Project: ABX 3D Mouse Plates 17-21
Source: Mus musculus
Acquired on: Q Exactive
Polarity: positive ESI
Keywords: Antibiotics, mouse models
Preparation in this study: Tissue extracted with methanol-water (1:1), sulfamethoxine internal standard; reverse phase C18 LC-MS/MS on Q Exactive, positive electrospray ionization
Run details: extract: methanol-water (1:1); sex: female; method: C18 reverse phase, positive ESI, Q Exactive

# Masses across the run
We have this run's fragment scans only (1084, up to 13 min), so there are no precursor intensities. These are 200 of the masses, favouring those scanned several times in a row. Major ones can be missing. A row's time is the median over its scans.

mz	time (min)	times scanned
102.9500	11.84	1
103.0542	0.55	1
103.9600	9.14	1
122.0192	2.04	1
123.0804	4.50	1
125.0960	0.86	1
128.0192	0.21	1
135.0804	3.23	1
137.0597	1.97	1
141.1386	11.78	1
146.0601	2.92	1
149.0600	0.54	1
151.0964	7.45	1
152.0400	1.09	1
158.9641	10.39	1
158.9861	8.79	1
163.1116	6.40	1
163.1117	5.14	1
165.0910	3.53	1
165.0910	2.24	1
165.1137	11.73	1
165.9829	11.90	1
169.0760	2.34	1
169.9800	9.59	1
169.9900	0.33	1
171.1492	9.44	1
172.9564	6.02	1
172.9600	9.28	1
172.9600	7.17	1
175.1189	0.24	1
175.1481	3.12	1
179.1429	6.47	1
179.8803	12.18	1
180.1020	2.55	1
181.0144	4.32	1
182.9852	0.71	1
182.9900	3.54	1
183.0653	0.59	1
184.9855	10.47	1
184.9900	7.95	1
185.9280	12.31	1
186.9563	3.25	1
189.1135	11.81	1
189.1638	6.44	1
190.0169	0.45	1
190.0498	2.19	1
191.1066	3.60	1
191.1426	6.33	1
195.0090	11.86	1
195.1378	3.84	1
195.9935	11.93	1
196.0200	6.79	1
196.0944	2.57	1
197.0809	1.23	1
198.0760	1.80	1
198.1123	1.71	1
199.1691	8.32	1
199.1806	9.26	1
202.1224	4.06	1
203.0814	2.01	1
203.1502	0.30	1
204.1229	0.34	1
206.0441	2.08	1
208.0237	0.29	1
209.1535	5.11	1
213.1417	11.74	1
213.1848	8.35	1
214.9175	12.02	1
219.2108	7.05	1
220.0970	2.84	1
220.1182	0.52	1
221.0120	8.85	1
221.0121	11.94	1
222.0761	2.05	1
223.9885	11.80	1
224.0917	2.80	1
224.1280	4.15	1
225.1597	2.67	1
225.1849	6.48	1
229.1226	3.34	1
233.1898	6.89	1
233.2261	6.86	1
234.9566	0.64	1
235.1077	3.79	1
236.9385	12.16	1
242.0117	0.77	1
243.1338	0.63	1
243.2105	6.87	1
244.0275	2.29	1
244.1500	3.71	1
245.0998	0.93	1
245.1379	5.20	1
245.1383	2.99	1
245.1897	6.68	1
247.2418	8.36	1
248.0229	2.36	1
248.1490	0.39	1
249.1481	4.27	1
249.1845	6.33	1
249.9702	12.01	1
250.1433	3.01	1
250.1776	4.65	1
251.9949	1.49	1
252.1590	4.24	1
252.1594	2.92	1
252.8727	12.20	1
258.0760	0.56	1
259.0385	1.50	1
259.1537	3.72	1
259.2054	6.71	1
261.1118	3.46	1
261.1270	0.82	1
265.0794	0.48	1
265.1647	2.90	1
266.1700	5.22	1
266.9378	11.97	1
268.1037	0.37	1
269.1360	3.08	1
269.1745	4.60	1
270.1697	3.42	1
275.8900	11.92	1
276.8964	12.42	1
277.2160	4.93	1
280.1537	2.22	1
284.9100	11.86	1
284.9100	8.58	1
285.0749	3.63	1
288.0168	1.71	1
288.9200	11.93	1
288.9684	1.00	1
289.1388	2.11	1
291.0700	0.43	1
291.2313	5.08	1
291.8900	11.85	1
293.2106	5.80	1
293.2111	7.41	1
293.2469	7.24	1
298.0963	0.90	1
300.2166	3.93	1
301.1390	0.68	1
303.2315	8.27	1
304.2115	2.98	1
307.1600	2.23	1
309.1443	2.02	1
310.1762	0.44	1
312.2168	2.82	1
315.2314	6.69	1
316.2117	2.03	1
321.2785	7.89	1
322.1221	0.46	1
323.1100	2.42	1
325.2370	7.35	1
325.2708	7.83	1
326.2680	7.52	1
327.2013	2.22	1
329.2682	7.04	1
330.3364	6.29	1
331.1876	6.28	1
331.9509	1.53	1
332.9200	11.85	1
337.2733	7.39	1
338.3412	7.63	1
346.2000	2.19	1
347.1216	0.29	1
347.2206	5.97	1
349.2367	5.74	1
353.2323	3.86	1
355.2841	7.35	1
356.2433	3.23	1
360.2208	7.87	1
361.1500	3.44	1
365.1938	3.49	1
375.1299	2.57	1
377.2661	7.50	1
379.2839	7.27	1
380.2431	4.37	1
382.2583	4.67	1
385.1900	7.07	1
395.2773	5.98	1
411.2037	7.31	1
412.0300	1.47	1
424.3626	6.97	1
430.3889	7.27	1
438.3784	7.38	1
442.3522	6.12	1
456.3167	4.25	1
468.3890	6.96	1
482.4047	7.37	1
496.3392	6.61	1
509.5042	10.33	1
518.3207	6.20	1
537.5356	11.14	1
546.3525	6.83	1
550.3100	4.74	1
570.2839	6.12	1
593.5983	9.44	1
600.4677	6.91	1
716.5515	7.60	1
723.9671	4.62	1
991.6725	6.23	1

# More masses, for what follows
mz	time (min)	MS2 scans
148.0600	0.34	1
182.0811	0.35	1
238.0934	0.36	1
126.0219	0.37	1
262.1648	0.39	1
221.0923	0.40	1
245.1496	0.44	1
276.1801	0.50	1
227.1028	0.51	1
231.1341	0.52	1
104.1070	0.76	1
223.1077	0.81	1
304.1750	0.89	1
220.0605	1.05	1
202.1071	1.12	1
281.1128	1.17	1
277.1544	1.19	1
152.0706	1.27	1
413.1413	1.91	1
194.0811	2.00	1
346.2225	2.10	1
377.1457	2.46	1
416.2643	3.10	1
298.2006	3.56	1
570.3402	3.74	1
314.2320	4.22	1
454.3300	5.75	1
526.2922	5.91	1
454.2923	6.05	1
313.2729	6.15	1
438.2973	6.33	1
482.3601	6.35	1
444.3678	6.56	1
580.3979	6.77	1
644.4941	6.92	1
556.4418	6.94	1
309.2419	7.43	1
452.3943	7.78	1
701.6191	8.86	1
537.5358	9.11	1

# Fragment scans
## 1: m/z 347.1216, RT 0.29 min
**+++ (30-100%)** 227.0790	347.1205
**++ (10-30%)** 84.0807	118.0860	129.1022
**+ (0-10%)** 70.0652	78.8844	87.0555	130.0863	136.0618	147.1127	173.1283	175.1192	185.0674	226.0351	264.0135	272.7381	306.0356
[M+K]+ of C12H24N2O7, probably fructosyl-lysine, NC(CCCCNCC(=O)C(O)C(O)C(O)CO)C(=O)O. Another ion of the same compound would help confirm this.
Annotated peaks: 70.0652 C4H8N+; 84.0807 C5H10N+; 87.0555 C3H7N2O+; 118.0860 C5H12NO2+ (piece *CCCC(N)C(=O)O); 129.1022 C6H13N2O+; 130.0863 C6H12NO2+ (piece *CCCCC(N)C(=O)O); 147.1127 C6H15N2O2+ (piece *NCCCCC(N)C(=O)O); 173.1283 C8H17N2O2+; 227.0790 C8H16KN2O3+; 347.1205 precursor

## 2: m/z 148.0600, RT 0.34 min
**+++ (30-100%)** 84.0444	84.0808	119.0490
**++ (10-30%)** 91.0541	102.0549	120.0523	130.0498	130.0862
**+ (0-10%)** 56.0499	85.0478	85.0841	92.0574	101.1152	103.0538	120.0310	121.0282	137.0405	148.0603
[M+H]+ of C5H9NO4, probably glutamic acid, NC(CCC(=O)O)C(=O)O. This scan alone may not settle the call.
Annotated peaks: 84.0444 C4H6NO+ loss of CH2O2 + H2O; 102.0549 C4H8NO2+ loss of CH2O2; 130.0498 C5H8NO3+ loss of H2O; 148.0603 precursor
Ranked candidates for C5H9NO4 [M+H]+: 0.82 glutamic acid, NC(CCC(=O)O)C(=O)O; 0.18 other

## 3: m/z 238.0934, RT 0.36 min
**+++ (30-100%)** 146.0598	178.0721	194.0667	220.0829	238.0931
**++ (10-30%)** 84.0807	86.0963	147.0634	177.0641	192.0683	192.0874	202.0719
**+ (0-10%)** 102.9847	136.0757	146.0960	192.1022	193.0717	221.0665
[M+H]+ of C9H11N5O3; best candidate, uncertain: Biopterin, CC(O)C(O)c1cnc2[nH]c(=N)nc(O)c2n1.
Annotated peaks: 84.0807 C5H10N+; 177.0641 C7H7N5O+•; 178.0721 C7H8N5O+ loss of C2H4O2; 192.0874 C8H10N5O+ loss of CH2O2; 194.0667 C7H8N5O2+ loss of C2H4O; 202.0719 C9H8N5O+ loss of 2 H2O; 220.0829 C9H10N5O2+ loss of H2O; 221.0665 C9H9N4O3+ loss of NH3; 238.0931 precursor
Ranked candidates for C9H11N5O3 [M+H]+: 0.58 Biopterin, CC(O)C(O)c1cnc2[nH]c(=N)nc(O)c2n1; 0.15 7-[(1R,2S)-1,2-dihydroxypropyl]-2-imino-4aH-pteridin-4-one, CC(O)C(O)C1=NC2=NC(=N)NC(=O)C2N=C1; 0.27 other

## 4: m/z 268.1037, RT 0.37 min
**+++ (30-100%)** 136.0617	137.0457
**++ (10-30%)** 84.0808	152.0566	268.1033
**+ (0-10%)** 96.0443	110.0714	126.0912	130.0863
[M+H]+ of C10H13N5O4, probably Adenosine, Nc1ncnc2c1ncn2C1OC(CO)C(O)C1O.
Annotated peaks: 84.0808 C5H10N+; 96.0443 C5H6NO+; 110.0714 C5H8N3+; 126.0912 C7H12NO+; 130.0863 C6H12NO2+; 136.0617 C5H6N5+ protonated adenine; 137.0457 C5H5N4O+; 152.0566 C5H6N5O+; 268.1033 precursor
Ranked candidates for C10H13N5O4 [M+H]+: 0.78 Adenosine, Nc1ncnc2c1ncn2C1OC(CO)C(O)C1O; 0.22 other

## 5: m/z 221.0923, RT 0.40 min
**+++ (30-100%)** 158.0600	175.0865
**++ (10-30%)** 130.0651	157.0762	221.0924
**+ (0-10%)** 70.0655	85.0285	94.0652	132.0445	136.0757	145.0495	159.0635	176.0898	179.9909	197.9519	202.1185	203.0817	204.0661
[M+H]+ of C11H12N2O3; best candidate, uncertain: Oxindolylalanine, NC(CC1C(=O)Nc2ccccc21)C(=O)O.
Annotated peaks: 70.0655 C4H8N+; 130.0651 C9H8N+ loss of C2H5NO3; 132.0445 C8H6NO+ loss of C3H7NO2; 136.0757 C8H10NO+ loss of C3H3NO2; 157.0762 C10H9N2+ loss of CH2O2 + H2O; 158.0600 C10H8NO+ loss of CH5NO2; 175.0865 C10H11N2O+ loss of CH2O2; 203.0817 C11H11N2O2+ loss of H2O; 221.0924 precursor
Ranked candidates for C11H12N2O3 [M+H]+: 0.63 Oxindolylalanine, NC(CC1C(=O)Nc2ccccc21)C(=O)O; 0.04 O=C(O)C1CC2c3ccccc3NOC2N1; 0.04 2-(3-amino-2-oxo-3,4-dihydro-1H-quinolin-4-yl)acetic acid, NC1C(=O)Nc2ccccc2C1CC(=O)O; 0.03 O=C(O)C1CC2(O)c3ccccc3NC2N1; 0.26 other

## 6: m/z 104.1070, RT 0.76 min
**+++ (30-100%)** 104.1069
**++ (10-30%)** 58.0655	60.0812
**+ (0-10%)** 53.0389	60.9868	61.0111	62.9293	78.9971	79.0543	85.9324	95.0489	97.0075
Tentatively Choline, C[N+](C)(C)CCO or a related isomer (C5H14NO, [M]+). Class: Organonitrogen compounds.
Annotated peaks: 53.0389 C4H5+; 58.0655 C3H8N+ loss of C2H6O; 60.0812 C3H10N+ loss of C2H4O; 104.1069 precursor
Ranked candidates for C5H14NO [M]+: 0.47 Choline, C[N+](C)(C)CCO; 0.53 other

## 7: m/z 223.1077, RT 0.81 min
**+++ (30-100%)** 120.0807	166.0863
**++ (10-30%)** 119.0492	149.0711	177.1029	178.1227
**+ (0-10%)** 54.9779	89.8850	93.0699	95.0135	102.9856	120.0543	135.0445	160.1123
[M+H]+ of C11H14N2O3; probably Glycyl-phenylalanine, NCC(=O)NC(Cc1ccccc1)C(=O)O or a near isomer.
Annotated peaks: 93.0699 C7H9+; 95.0135 C5H3O2+; 119.0492 C8H7O+; 120.0807 C8H10N+; 135.0445 C8H7O2+ loss of C3H8N2O; 149.0711 C8H9N2O+ loss of C3H6O2; 166.0863 C9H12NO2+ loss of C2H3NO; 177.1029 C10H13N2O+ loss of CH2O2

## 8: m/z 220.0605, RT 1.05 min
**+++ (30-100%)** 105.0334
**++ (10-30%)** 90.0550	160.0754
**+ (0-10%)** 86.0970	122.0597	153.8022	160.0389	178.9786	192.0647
[M+H-H2O]+ of C11H11NO5; best candidate, uncertain: Benzoyl-aspartic acid, O=C(O)CC(NC(=O)c1ccccc1)C(=O)O.
Annotated peaks: 105.0334 C7H5O+; 122.0597 C7H8NO+ loss of C4H2O3
Ranked candidates for C11H11NO5 [M+H-H2O]+: 0.65 Benzoyl-aspartic acid, O=C(O)CC(NC(=O)c1ccccc1)C(=O)O; 0.35 other

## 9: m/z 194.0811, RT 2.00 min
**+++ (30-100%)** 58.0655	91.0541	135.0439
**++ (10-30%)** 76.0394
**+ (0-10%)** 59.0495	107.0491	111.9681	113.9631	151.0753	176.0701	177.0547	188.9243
[M+H]+ of C10H11NO3, probably Phenylacetylglycine, O=C(O)CNC(=O)Cc1ccccc1.
Annotated peaks: 58.0655 C3H8N+; 76.0394 C2H6NO2+; 91.0541 C7H7+ benzyl/tropylium; 107.0491 C7H7O+ loss of C3H5NO2; 135.0439 C8H7O2+ loss of C2H5NO
Ranked candidates for C10H11NO3 [M+H]+: 0.88 Phenylacetylglycine, O=C(O)CNC(=O)Cc1ccccc1; 0.12 other

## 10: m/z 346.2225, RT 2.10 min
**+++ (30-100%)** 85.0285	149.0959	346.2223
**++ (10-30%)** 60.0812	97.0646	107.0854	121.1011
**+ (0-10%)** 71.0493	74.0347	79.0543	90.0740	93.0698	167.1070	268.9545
[M+H]+ of CAR 10:1;O2, C17H31NO6 (rule-based lipid annotation).
Annotated peaks: 60.0812 C3H10N+; 71.0493 C4H7O+; 79.0543 C6H7+; 85.0285 C4H5O2+; 93.0698 C7H9+; 97.0646 C6H9O+; 107.0854 C8H11+; 121.1011 C9H13+; 149.0959 C10H13O+; 167.1070 C10H15O2+; 346.2223 precursor

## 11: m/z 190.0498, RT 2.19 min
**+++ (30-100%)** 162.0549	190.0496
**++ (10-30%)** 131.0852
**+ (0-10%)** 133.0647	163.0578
[M+H]+ of C10H7NO3; best candidate, uncertain: Kynurenic acid, O=C(O)c1cc(=O)c2ccccc2[nH]1.
Annotated peaks: 162.0549 C9H8NO2+ loss of CO; 190.0496 precursor
Ranked candidates for C10H7NO3 [M+H]+: 0.54 Kynurenic acid, O=C(O)c1cc(=O)c2ccccc2[nH]1; 0.05 8-hydroxy-2-quinolinecarboxylic acid, O=C(O)c1ccc2cccc(O)c2n1; 0.41 other

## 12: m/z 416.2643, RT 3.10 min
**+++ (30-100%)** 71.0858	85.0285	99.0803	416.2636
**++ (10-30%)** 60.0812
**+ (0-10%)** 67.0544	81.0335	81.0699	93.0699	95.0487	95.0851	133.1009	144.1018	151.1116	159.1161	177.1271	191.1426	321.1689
Tentatively the lipid CAR 14:2;O3 (C21H37NO7, [M+H]+). This scan alone may not settle the call.
Annotated peaks: 60.0812 C3H10N+; 67.0544 C5H7+; 71.0858 C5H11+; 81.0335 C5H5O+; 81.0699 C6H9+; 85.0285 C4H5O2+; 93.0699 C7H9+; 95.0487 C6H7O+; 95.0851 C7H11+; 99.0803 C6H11O+; 133.1009 C10H13+; 144.1018 C7H14NO2+; 151.1116 C10H15O+; 159.1161 C12H15+; 177.1271 C12H17O+; 191.1426 C13H19O+; 321.1689 C18H25O5+; 416.2636 precursor

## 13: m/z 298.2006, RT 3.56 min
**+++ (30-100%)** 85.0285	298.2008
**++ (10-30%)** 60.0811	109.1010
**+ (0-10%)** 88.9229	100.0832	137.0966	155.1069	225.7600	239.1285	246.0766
Level 3: CAR 9:2 | C16H27NO4 | [M+H]+. Double-bond position and branching are not determined.
Annotated peaks: 60.0811 C3H10N+; 85.0285 C4H5O2+; 109.1010 C8H13+; 137.0966 C9H13O+; 239.1285 C13H19O4+ loss of C3H9N; 298.2008 precursor

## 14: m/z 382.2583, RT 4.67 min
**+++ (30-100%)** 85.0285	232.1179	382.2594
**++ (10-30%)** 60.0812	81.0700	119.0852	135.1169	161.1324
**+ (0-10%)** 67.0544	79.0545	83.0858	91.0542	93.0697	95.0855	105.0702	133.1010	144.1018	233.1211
acylcarnitine; CAR 14:3;O; C21H35NO5; [M+H]+.
Annotated peaks: 60.0812 C3H10N+; 67.0544 C5H7+; 81.0700 C6H9+; 85.0285 C4H5O2+; 91.0542 C7H7+; 95.0855 C7H11+; 105.0702 C8H9+; 119.0852 C9H11+; 135.1169 C10H15+; 144.1018 C7H14NO2+; 161.1324 C12H17+; 232.1179 C10H18NO5+; 382.2594 precursor

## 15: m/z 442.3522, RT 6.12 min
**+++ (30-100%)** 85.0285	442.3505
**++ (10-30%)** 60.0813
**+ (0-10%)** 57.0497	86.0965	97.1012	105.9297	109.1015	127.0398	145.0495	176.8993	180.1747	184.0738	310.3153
CAR 18:1;O, C25H47NO5, [M+H]+; acylcarnitine by its class-specific fragments.
Annotated peaks: 60.0813 C3H10N+; 85.0285 C4H5O2+; 86.0965 C5H12N+; 109.1015 C8H13+; 442.3505 precursor

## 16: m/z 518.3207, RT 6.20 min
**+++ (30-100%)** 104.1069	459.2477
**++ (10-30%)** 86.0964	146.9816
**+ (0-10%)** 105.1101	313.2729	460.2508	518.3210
C24H50NO7P, seen as [M+Na]+: LPC 16:0. The spectrum gives chain length, not branching or attachment site.
Annotated peaks: 86.0964 C5H12N+; 104.1069 C5H14NO+; 146.9816 C2H5NaO4P+; 313.2729 C19H37O3+; 459.2477 C21H41NaO7P+ loss of C3H9N; 518.3210 precursor

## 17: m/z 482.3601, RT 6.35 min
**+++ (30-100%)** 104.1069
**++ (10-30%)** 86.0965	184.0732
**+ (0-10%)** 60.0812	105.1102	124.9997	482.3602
LPC O-16:0, C24H52NO6P, [M+H]+ (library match).
Annotated peaks: 60.0812 C3H10N+; 86.0965 C5H12N+; 104.1069 C5H14NO+; 124.9997 C2H6O4P+; 184.0732 C5H15NO4P+; 482.3602 precursor

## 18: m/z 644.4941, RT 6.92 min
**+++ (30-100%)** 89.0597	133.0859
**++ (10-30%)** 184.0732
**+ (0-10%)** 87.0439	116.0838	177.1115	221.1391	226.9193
Tentatively CCCCCCCCCCCCOCCOCCOCCOCCOCCOCCOCCOCCOCCOCCO or a related isomer (C32H66O11, [M+NH4]+).
Annotated peaks: 87.0439 C4H7O2+; 89.0597 C4H9O2+; 133.0859 C6H13O3+; 177.1115 C8H17O4+

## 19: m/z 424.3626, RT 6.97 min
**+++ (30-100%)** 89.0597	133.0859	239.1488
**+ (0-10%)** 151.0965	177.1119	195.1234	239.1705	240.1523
[M+NH4]+ of C22H46O6; probably Laureth-5, CCCCCCCCCCCCOCCOCCOCCOCCOCCO or a near isomer. Class: Organooxygen compounds.
Annotated peaks: 239.1488 C10H23O6+
Ranked candidates for C22H46O6 [M+NH4]+: 0.49 Laureth-5, CCCCCCCCCCCCOCCOCCOCCOCCOCCO; 0.17 CCCCCCCCCCC(C)OCCOCCOCCOCCOCCO; 0.09 CCCCCCCCCC(CC)OCCOCCOCCOCCOCCO; 0.04 CCCCCCCC(CCCC)OCCOCCOCCOCCOCCO; 0.21 other

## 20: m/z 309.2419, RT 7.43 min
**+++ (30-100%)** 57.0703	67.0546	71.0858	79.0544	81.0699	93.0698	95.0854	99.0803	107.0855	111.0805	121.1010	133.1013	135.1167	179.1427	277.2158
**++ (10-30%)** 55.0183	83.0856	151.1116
Tentatively the lipid FA 18:3;O methyl ester (C19H32O3, [M+H]+).
Annotated peaks: 55.0183 C3H3O+; 57.0703 C4H9+; 67.0546 C5H7+; 71.0858 C5H11+; 79.0544 C6H7+; 81.0699 C6H9+; 83.0856 C6H11+; 93.0698 C7H9+; 95.0854 C7H11+; 99.0803 C6H11O+; 107.0855 C8H11+; 111.0805 C7H11O+; 121.1010 C9H13+; 133.1013 C10H13+; 135.1167 C10H15+; 151.1116 C10H15O+; 179.1427 C12H19O+; 277.2158 C18H29O2+ loss of CH4O

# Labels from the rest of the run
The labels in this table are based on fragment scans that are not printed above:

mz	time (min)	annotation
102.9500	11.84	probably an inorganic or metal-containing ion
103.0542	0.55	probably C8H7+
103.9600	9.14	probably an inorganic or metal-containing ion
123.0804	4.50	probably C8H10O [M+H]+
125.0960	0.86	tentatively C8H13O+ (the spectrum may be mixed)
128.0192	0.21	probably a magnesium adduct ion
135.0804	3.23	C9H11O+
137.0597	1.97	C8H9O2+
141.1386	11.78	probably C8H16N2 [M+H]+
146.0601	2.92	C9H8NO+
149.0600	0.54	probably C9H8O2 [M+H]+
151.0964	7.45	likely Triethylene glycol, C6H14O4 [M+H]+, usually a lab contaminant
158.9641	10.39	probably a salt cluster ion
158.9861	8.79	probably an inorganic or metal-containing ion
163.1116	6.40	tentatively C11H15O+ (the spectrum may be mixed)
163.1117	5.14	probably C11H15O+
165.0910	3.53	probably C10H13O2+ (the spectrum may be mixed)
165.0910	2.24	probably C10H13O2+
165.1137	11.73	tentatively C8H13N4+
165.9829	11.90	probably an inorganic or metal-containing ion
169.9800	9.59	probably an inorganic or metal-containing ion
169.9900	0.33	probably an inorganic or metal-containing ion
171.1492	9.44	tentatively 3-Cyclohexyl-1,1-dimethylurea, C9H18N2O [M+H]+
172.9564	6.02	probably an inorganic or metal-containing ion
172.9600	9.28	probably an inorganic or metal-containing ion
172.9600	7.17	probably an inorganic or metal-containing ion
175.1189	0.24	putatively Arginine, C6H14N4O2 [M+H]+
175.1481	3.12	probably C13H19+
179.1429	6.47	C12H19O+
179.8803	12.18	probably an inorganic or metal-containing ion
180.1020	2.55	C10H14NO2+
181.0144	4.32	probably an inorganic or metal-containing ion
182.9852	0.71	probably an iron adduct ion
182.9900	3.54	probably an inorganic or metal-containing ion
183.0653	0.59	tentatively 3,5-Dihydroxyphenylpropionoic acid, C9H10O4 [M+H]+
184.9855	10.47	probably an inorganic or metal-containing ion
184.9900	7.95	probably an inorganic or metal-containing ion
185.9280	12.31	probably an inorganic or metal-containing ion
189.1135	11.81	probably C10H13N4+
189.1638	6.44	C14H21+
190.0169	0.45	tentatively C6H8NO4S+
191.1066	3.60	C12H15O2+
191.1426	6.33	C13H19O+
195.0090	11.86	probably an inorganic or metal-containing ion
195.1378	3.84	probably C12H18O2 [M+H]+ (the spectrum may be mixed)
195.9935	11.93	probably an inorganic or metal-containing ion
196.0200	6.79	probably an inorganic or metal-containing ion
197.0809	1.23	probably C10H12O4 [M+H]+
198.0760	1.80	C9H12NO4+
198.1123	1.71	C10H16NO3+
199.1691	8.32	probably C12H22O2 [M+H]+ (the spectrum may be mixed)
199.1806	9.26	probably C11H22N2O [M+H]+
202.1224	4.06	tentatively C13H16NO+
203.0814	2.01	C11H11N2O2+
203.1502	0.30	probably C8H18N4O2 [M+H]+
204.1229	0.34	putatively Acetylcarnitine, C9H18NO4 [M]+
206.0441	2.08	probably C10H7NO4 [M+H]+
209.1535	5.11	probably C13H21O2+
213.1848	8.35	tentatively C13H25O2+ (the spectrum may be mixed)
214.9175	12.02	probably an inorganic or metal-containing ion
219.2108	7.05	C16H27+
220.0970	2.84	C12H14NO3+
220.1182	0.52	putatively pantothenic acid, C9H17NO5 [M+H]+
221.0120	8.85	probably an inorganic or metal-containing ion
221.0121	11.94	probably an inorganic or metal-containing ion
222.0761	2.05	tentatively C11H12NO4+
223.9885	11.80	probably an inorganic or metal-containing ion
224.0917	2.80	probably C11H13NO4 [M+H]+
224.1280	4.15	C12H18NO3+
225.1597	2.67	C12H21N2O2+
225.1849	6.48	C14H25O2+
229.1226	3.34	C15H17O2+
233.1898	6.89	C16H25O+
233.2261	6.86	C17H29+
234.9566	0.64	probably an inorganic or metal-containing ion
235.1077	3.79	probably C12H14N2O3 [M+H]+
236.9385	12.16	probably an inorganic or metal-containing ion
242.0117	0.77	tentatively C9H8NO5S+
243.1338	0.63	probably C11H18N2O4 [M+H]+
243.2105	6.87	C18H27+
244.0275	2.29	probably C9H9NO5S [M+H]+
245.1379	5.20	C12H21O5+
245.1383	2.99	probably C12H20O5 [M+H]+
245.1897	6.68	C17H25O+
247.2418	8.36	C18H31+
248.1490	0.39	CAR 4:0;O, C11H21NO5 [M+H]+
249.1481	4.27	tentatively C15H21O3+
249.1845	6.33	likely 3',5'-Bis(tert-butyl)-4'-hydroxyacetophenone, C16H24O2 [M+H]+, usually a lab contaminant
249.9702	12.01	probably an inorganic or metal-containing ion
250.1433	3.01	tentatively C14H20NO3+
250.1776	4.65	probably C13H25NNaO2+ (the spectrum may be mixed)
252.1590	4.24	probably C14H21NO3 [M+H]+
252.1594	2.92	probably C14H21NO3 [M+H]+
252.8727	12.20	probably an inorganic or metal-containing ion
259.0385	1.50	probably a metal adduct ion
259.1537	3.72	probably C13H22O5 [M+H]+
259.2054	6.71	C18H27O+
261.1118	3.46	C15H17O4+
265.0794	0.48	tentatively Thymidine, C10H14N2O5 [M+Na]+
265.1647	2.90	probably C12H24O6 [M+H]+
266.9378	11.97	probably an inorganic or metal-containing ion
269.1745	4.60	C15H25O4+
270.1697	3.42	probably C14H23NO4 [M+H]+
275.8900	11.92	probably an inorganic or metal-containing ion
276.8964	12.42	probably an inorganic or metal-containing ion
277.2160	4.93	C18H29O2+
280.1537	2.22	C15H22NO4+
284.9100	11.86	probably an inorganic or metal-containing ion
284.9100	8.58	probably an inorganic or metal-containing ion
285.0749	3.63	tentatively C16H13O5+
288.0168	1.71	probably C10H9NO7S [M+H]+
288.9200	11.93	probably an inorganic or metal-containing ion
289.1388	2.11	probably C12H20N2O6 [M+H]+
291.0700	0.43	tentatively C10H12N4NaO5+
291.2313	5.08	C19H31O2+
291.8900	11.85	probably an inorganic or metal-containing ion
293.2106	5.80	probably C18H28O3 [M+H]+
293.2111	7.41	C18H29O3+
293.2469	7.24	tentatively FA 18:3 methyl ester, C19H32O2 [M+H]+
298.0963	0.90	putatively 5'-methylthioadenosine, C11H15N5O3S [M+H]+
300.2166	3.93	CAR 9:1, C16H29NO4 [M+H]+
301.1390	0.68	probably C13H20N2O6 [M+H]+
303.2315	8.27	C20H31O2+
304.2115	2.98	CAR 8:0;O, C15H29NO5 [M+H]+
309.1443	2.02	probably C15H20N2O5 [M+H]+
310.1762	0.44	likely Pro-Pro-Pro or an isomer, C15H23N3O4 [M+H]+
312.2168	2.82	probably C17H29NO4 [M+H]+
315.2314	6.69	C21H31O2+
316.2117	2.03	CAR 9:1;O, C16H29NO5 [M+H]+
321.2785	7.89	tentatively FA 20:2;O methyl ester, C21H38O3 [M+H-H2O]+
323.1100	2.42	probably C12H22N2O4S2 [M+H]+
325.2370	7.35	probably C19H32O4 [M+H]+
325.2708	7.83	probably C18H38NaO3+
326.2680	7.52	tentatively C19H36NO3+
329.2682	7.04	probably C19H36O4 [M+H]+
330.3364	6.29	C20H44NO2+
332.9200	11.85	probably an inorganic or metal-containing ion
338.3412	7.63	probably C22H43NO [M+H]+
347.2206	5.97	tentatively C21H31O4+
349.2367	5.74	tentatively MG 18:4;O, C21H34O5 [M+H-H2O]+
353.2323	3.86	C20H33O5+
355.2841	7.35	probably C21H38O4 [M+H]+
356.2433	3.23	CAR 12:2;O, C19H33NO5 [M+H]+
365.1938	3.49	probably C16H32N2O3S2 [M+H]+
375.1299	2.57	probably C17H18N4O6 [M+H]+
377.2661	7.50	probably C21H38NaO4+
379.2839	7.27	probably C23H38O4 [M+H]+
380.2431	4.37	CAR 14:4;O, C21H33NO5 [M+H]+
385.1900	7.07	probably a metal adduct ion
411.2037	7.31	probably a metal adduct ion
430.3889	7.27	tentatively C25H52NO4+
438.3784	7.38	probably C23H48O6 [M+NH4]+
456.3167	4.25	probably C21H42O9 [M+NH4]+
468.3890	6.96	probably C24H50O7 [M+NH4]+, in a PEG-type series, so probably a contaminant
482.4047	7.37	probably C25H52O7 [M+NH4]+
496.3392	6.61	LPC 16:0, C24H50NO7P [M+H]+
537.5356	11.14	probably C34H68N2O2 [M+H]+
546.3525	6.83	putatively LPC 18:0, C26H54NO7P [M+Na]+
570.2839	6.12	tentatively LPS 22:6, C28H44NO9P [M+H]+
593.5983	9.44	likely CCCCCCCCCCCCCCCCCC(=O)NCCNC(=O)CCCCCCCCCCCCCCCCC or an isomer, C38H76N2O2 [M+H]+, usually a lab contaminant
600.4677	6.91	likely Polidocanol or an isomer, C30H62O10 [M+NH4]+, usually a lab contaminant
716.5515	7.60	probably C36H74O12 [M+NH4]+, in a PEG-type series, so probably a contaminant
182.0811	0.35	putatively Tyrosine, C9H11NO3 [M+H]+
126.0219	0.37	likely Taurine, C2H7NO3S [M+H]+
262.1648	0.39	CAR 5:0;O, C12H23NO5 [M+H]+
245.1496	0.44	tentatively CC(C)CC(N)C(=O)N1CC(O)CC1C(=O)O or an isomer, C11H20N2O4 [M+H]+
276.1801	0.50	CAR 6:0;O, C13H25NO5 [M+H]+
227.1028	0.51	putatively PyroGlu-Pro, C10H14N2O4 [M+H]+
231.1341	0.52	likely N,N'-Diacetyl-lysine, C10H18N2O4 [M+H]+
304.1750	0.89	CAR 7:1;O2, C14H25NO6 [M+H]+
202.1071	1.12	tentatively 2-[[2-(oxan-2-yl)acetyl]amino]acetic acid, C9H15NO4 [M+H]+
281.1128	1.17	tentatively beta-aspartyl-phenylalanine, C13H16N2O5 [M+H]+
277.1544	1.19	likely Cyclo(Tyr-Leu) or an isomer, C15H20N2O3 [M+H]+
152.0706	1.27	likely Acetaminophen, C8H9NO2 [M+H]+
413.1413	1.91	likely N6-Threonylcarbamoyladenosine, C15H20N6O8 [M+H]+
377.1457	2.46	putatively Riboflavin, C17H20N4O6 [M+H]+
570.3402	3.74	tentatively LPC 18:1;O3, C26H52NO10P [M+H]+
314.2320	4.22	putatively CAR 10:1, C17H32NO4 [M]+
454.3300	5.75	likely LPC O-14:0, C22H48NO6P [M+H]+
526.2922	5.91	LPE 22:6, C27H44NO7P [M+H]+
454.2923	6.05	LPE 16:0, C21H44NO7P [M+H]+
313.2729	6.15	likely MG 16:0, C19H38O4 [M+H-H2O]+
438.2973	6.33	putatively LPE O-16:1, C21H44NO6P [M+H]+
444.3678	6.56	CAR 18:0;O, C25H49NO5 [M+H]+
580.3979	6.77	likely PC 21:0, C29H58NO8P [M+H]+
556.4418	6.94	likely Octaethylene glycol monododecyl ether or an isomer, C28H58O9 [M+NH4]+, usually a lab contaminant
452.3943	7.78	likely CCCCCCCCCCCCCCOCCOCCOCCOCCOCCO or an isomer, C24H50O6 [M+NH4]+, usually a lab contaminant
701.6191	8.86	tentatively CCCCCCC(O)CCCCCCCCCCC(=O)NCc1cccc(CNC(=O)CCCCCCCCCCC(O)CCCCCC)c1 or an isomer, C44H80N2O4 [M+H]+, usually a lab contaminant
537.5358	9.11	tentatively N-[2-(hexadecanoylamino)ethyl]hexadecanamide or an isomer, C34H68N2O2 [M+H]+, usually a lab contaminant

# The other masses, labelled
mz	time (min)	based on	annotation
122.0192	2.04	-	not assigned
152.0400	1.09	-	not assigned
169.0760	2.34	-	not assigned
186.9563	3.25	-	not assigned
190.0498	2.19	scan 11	tentatively Kynurenic acid, C10H7NO3 [M+H]+
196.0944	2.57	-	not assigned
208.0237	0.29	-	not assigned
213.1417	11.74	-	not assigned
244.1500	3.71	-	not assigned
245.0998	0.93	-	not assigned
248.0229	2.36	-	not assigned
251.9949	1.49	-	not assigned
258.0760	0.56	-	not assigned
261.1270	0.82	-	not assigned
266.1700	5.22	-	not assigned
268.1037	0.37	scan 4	likely Adenosine, C10H13N5O4 [M+H]+
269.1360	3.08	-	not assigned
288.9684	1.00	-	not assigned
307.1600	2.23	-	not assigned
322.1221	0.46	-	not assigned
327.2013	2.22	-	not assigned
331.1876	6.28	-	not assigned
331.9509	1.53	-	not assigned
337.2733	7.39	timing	probably [M+H-H2O]+ of the molecule that gives 355.2841 (C21H38O4)
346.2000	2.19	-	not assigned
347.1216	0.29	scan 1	likely fructosyl-lysine, C12H24N2O7 [M+K]+
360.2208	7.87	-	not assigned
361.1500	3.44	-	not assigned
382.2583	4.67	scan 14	CAR 14:3;O, C21H35NO5 [M+H]+
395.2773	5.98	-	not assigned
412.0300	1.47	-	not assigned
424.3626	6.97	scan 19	likely Laureth-5 or an isomer, C22H46O6 [M+NH4]+, usually a lab contaminant
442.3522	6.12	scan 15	CAR 18:1;O, C25H47NO5 [M+H]+
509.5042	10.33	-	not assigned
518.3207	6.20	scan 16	putatively LPC 16:0, C24H50NO7P [M+Na]+
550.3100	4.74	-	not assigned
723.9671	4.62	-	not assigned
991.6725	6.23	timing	probably [2M+H]+ of the molecule that gives 518.3207 (putatively LPC 16:0)
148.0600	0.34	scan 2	likely glutamic acid, C5H9NO4 [M+H]+
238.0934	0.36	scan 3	tentatively Biopterin, C9H11N5O3 [M+H]+
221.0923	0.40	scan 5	tentatively Oxindolylalanine, C11H12N2O3 [M+H]+
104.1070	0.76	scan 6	tentatively Choline or an isomer, C5H14NO [M]+
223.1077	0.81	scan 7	likely Glycyl-phenylalanine or an isomer, C11H14N2O3 [M+H]+
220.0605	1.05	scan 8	tentatively Benzoyl-aspartic acid, C11H11NO5 [M+H-H2O]+
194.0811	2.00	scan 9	likely Phenylacetylglycine, C10H11NO3 [M+H]+
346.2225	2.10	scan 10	CAR 10:1;O2, C17H31NO6 [M+H]+
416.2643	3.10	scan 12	tentatively CAR 14:2;O3, C21H37NO7 [M+H]+
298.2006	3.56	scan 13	CAR 9:2, C16H27NO4 [M+H]+
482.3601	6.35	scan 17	putatively LPC O-16:0, C24H52NO6P [M+H]+
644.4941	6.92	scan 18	tentatively CCCCCCCCCCCCOCCOCCOCCOCCOCCOCCOCCOCCOCCOCCO or an isomer, C32H66O11 [M+NH4]+, usually a lab contaminant
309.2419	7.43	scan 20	tentatively FA 18:3;O methyl ester, C19H32O3 [M+H]+

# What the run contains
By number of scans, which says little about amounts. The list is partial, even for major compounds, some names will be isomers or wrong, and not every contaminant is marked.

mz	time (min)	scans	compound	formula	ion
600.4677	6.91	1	likely Polidocanol or an isomer, usually a lab contaminant	C30H62O10	[M+NH4]+
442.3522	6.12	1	CAR 18:1;O	C25H47NO5	[M+H]+
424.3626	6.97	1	likely Laureth-5 or an isomer, usually a lab contaminant	C22H46O6	[M+NH4]+
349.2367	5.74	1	tentatively MG 18:4;O	C21H34O5	[M+H-H2O]+
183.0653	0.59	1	tentatively 3,5-Dihydroxyphenylpropionoic acid	C9H10O4	[M+H]+
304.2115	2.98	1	CAR 8:0;O	C15H29NO5	[M+H]+
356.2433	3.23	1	CAR 12:2;O	C19H33NO5	[M+H]+
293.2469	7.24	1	tentatively FA 18:3 methyl ester	C19H32O2	[M+H]+
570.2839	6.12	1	tentatively LPS 22:6	C28H44NO9P	[M+H]+
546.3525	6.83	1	putatively LPC 18:0	C26H54NO7P	[M+Na]+
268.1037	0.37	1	likely Adenosine	C10H13N5O4	[M+H]+
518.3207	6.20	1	putatively LPC 16:0	C24H50NO7P	[M+Na]+
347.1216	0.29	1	likely fructosyl-lysine	C12H24N2O7	[M+K]+
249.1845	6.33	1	likely 3',5'-Bis(tert-butyl)-4'-hydroxyacetophenone, usually a lab contaminant	C16H24O2	[M+H]+
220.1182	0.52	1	putatively pantothenic acid	C9H17NO5	[M+H]+
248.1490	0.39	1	CAR 4:0;O	C11H21NO5	[M+H]+
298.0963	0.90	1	putatively 5'-methylthioadenosine	C11H15N5O3S	[M+H]+
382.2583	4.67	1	CAR 14:3;O	C21H35NO5	[M+H]+
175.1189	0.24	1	putatively Arginine	C6H14N4O2	[M+H]+
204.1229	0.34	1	putatively Acetylcarnitine	C9H18NO4	[M]+
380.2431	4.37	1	CAR 14:4;O	C21H33NO5	[M+H]+
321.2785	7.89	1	tentatively FA 20:2;O methyl ester	C21H38O3	[M+H-H2O]+
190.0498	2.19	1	tentatively Kynurenic acid	C10H7NO3	[M+H]+
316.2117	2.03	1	CAR 9:1;O	C16H29NO5	[M+H]+
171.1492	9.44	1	tentatively 3-Cyclohexyl-1,1-dimethylurea	C9H18N2O	[M+H]+
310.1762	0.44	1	likely Pro-Pro-Pro or an isomer	C15H23N3O4	[M+H]+
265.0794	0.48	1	tentatively Thymidine	C10H14N2O5	[M+Na]+
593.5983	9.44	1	likely CCCCCCCCCCCCCCCCCC(=O)NCCNC(=O)CCCCCCCCCCCCCCCCC or an isomer, usually a lab contaminant	C38H76N2O2	[M+H]+
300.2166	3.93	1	CAR 9:1	C16H29NO4	[M+H]+
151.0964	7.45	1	likely Triethylene glycol, usually a lab contaminant	C6H14O4	[M+H]+
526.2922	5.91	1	LPE 22:6	C27H44NO7P	[M+H]+
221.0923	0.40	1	tentatively Oxindolylalanine	C11H12N2O3	[M+H]+
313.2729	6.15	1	likely MG 16:0	C19H38O4	[M+H-H2O]+
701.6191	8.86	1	tentatively CCCCCCC(O)CCCCCCCCCCC(=O)NCc1cccc(CNC(=O)CCCCCCCCCCC(O)CCCCCC)c1 or an isomer, usually a lab contaminant	C44H80N2O4	[M+H]+
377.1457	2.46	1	putatively Riboflavin	C17H20N4O6	[M+H]+
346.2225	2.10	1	CAR 10:1;O2	C17H31NO6	[M+H]+
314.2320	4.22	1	putatively CAR 10:1	C17H32NO4	[M]+
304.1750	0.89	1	CAR 7:1;O2	C14H25NO6	[M+H]+
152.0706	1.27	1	likely Acetaminophen	C8H9NO2	[M+H]+
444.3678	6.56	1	CAR 18:0;O	C25H49NO5	[M+H]+
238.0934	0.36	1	tentatively Biopterin	C9H11N5O3	[M+H]+
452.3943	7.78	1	likely CCCCCCCCCCCCCCOCCOCCOCCOCCOCCO or an isomer, usually a lab contaminant	C24H50O6	[M+NH4]+
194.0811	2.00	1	likely Phenylacetylglycine	C10H11NO3	[M+H]+
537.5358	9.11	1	tentatively N-[2-(hexadecanoylamino)ethyl]hexadecanamide or an isomer, usually a lab contaminant	C34H68N2O2	[M+H]+
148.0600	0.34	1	likely glutamic acid	C5H9NO4	[M+H]+
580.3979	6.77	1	likely PC 21:0	C29H58NO8P	[M+H]+
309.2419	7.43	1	tentatively FA 18:3;O methyl ester	C19H32O3	[M+H]+
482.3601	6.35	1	putatively LPC O-16:0	C24H52NO6P	[M+H]+
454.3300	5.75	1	likely LPC O-14:0	C22H48NO6P	[M+H]+
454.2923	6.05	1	LPE 16:0	C21H44NO7P	[M+H]+
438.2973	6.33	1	putatively LPE O-16:1	C21H44NO6P	[M+H]+
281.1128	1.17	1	tentatively beta-aspartyl-phenylalanine	C13H16N2O5	[M+H]+
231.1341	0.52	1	likely N,N'-Diacetyl-lysine	C10H18N2O4	[M+H]+
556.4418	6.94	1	likely Octaethylene glycol monododecyl ether or an isomer, usually a lab contaminant	C28H58O9	[M+NH4]+
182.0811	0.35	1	putatively Tyrosine	C9H11NO3	[M+H]+
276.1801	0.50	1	CAR 6:0;O	C13H25NO5	[M+H]+
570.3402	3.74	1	tentatively LPC 18:1;O3	C26H52NO10P	[M+H]+
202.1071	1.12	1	tentatively 2-[[2-(oxan-2-yl)acetyl]amino]acetic acid	C9H15NO4	[M+H]+
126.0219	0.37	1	likely Taurine	C2H7NO3S	[M+H]+
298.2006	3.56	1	CAR 9:2	C16H27NO4	[M+H]+
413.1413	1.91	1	likely N6-Threonylcarbamoyladenosine	C15H20N6O8	[M+H]+
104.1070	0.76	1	tentatively Choline or an isomer	C5H14NO	[M]+
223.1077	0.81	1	likely Glycyl-phenylalanine or an isomer	C11H14N2O3	[M+H]+
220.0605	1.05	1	tentatively Benzoyl-aspartic acid	C11H11NO5	[M+H-H2O]+
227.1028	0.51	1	putatively PyroGlu-Pro	C10H14N2O4	[M+H]+
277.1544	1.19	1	likely Cyclo(Tyr-Leu) or an isomer	C15H20N2O3	[M+H]+
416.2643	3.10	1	tentatively CAR 14:2;O3	C21H37NO7	[M+H]+
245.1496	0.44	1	tentatively CC(C)CC(N)C(=O)N1CC(O)CC1C(=O)O or an isomer	C11H20N2O4	[M+H]+
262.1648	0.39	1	CAR 5:0;O	C12H23NO5	[M+H]+
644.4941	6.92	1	tentatively CCCCCCCCCCCCOCCOCCOCCOCCOCCOCCOCCOCCOCCOCCO or an isomer, usually a lab contaminant	C32H66O11	[M+NH4]+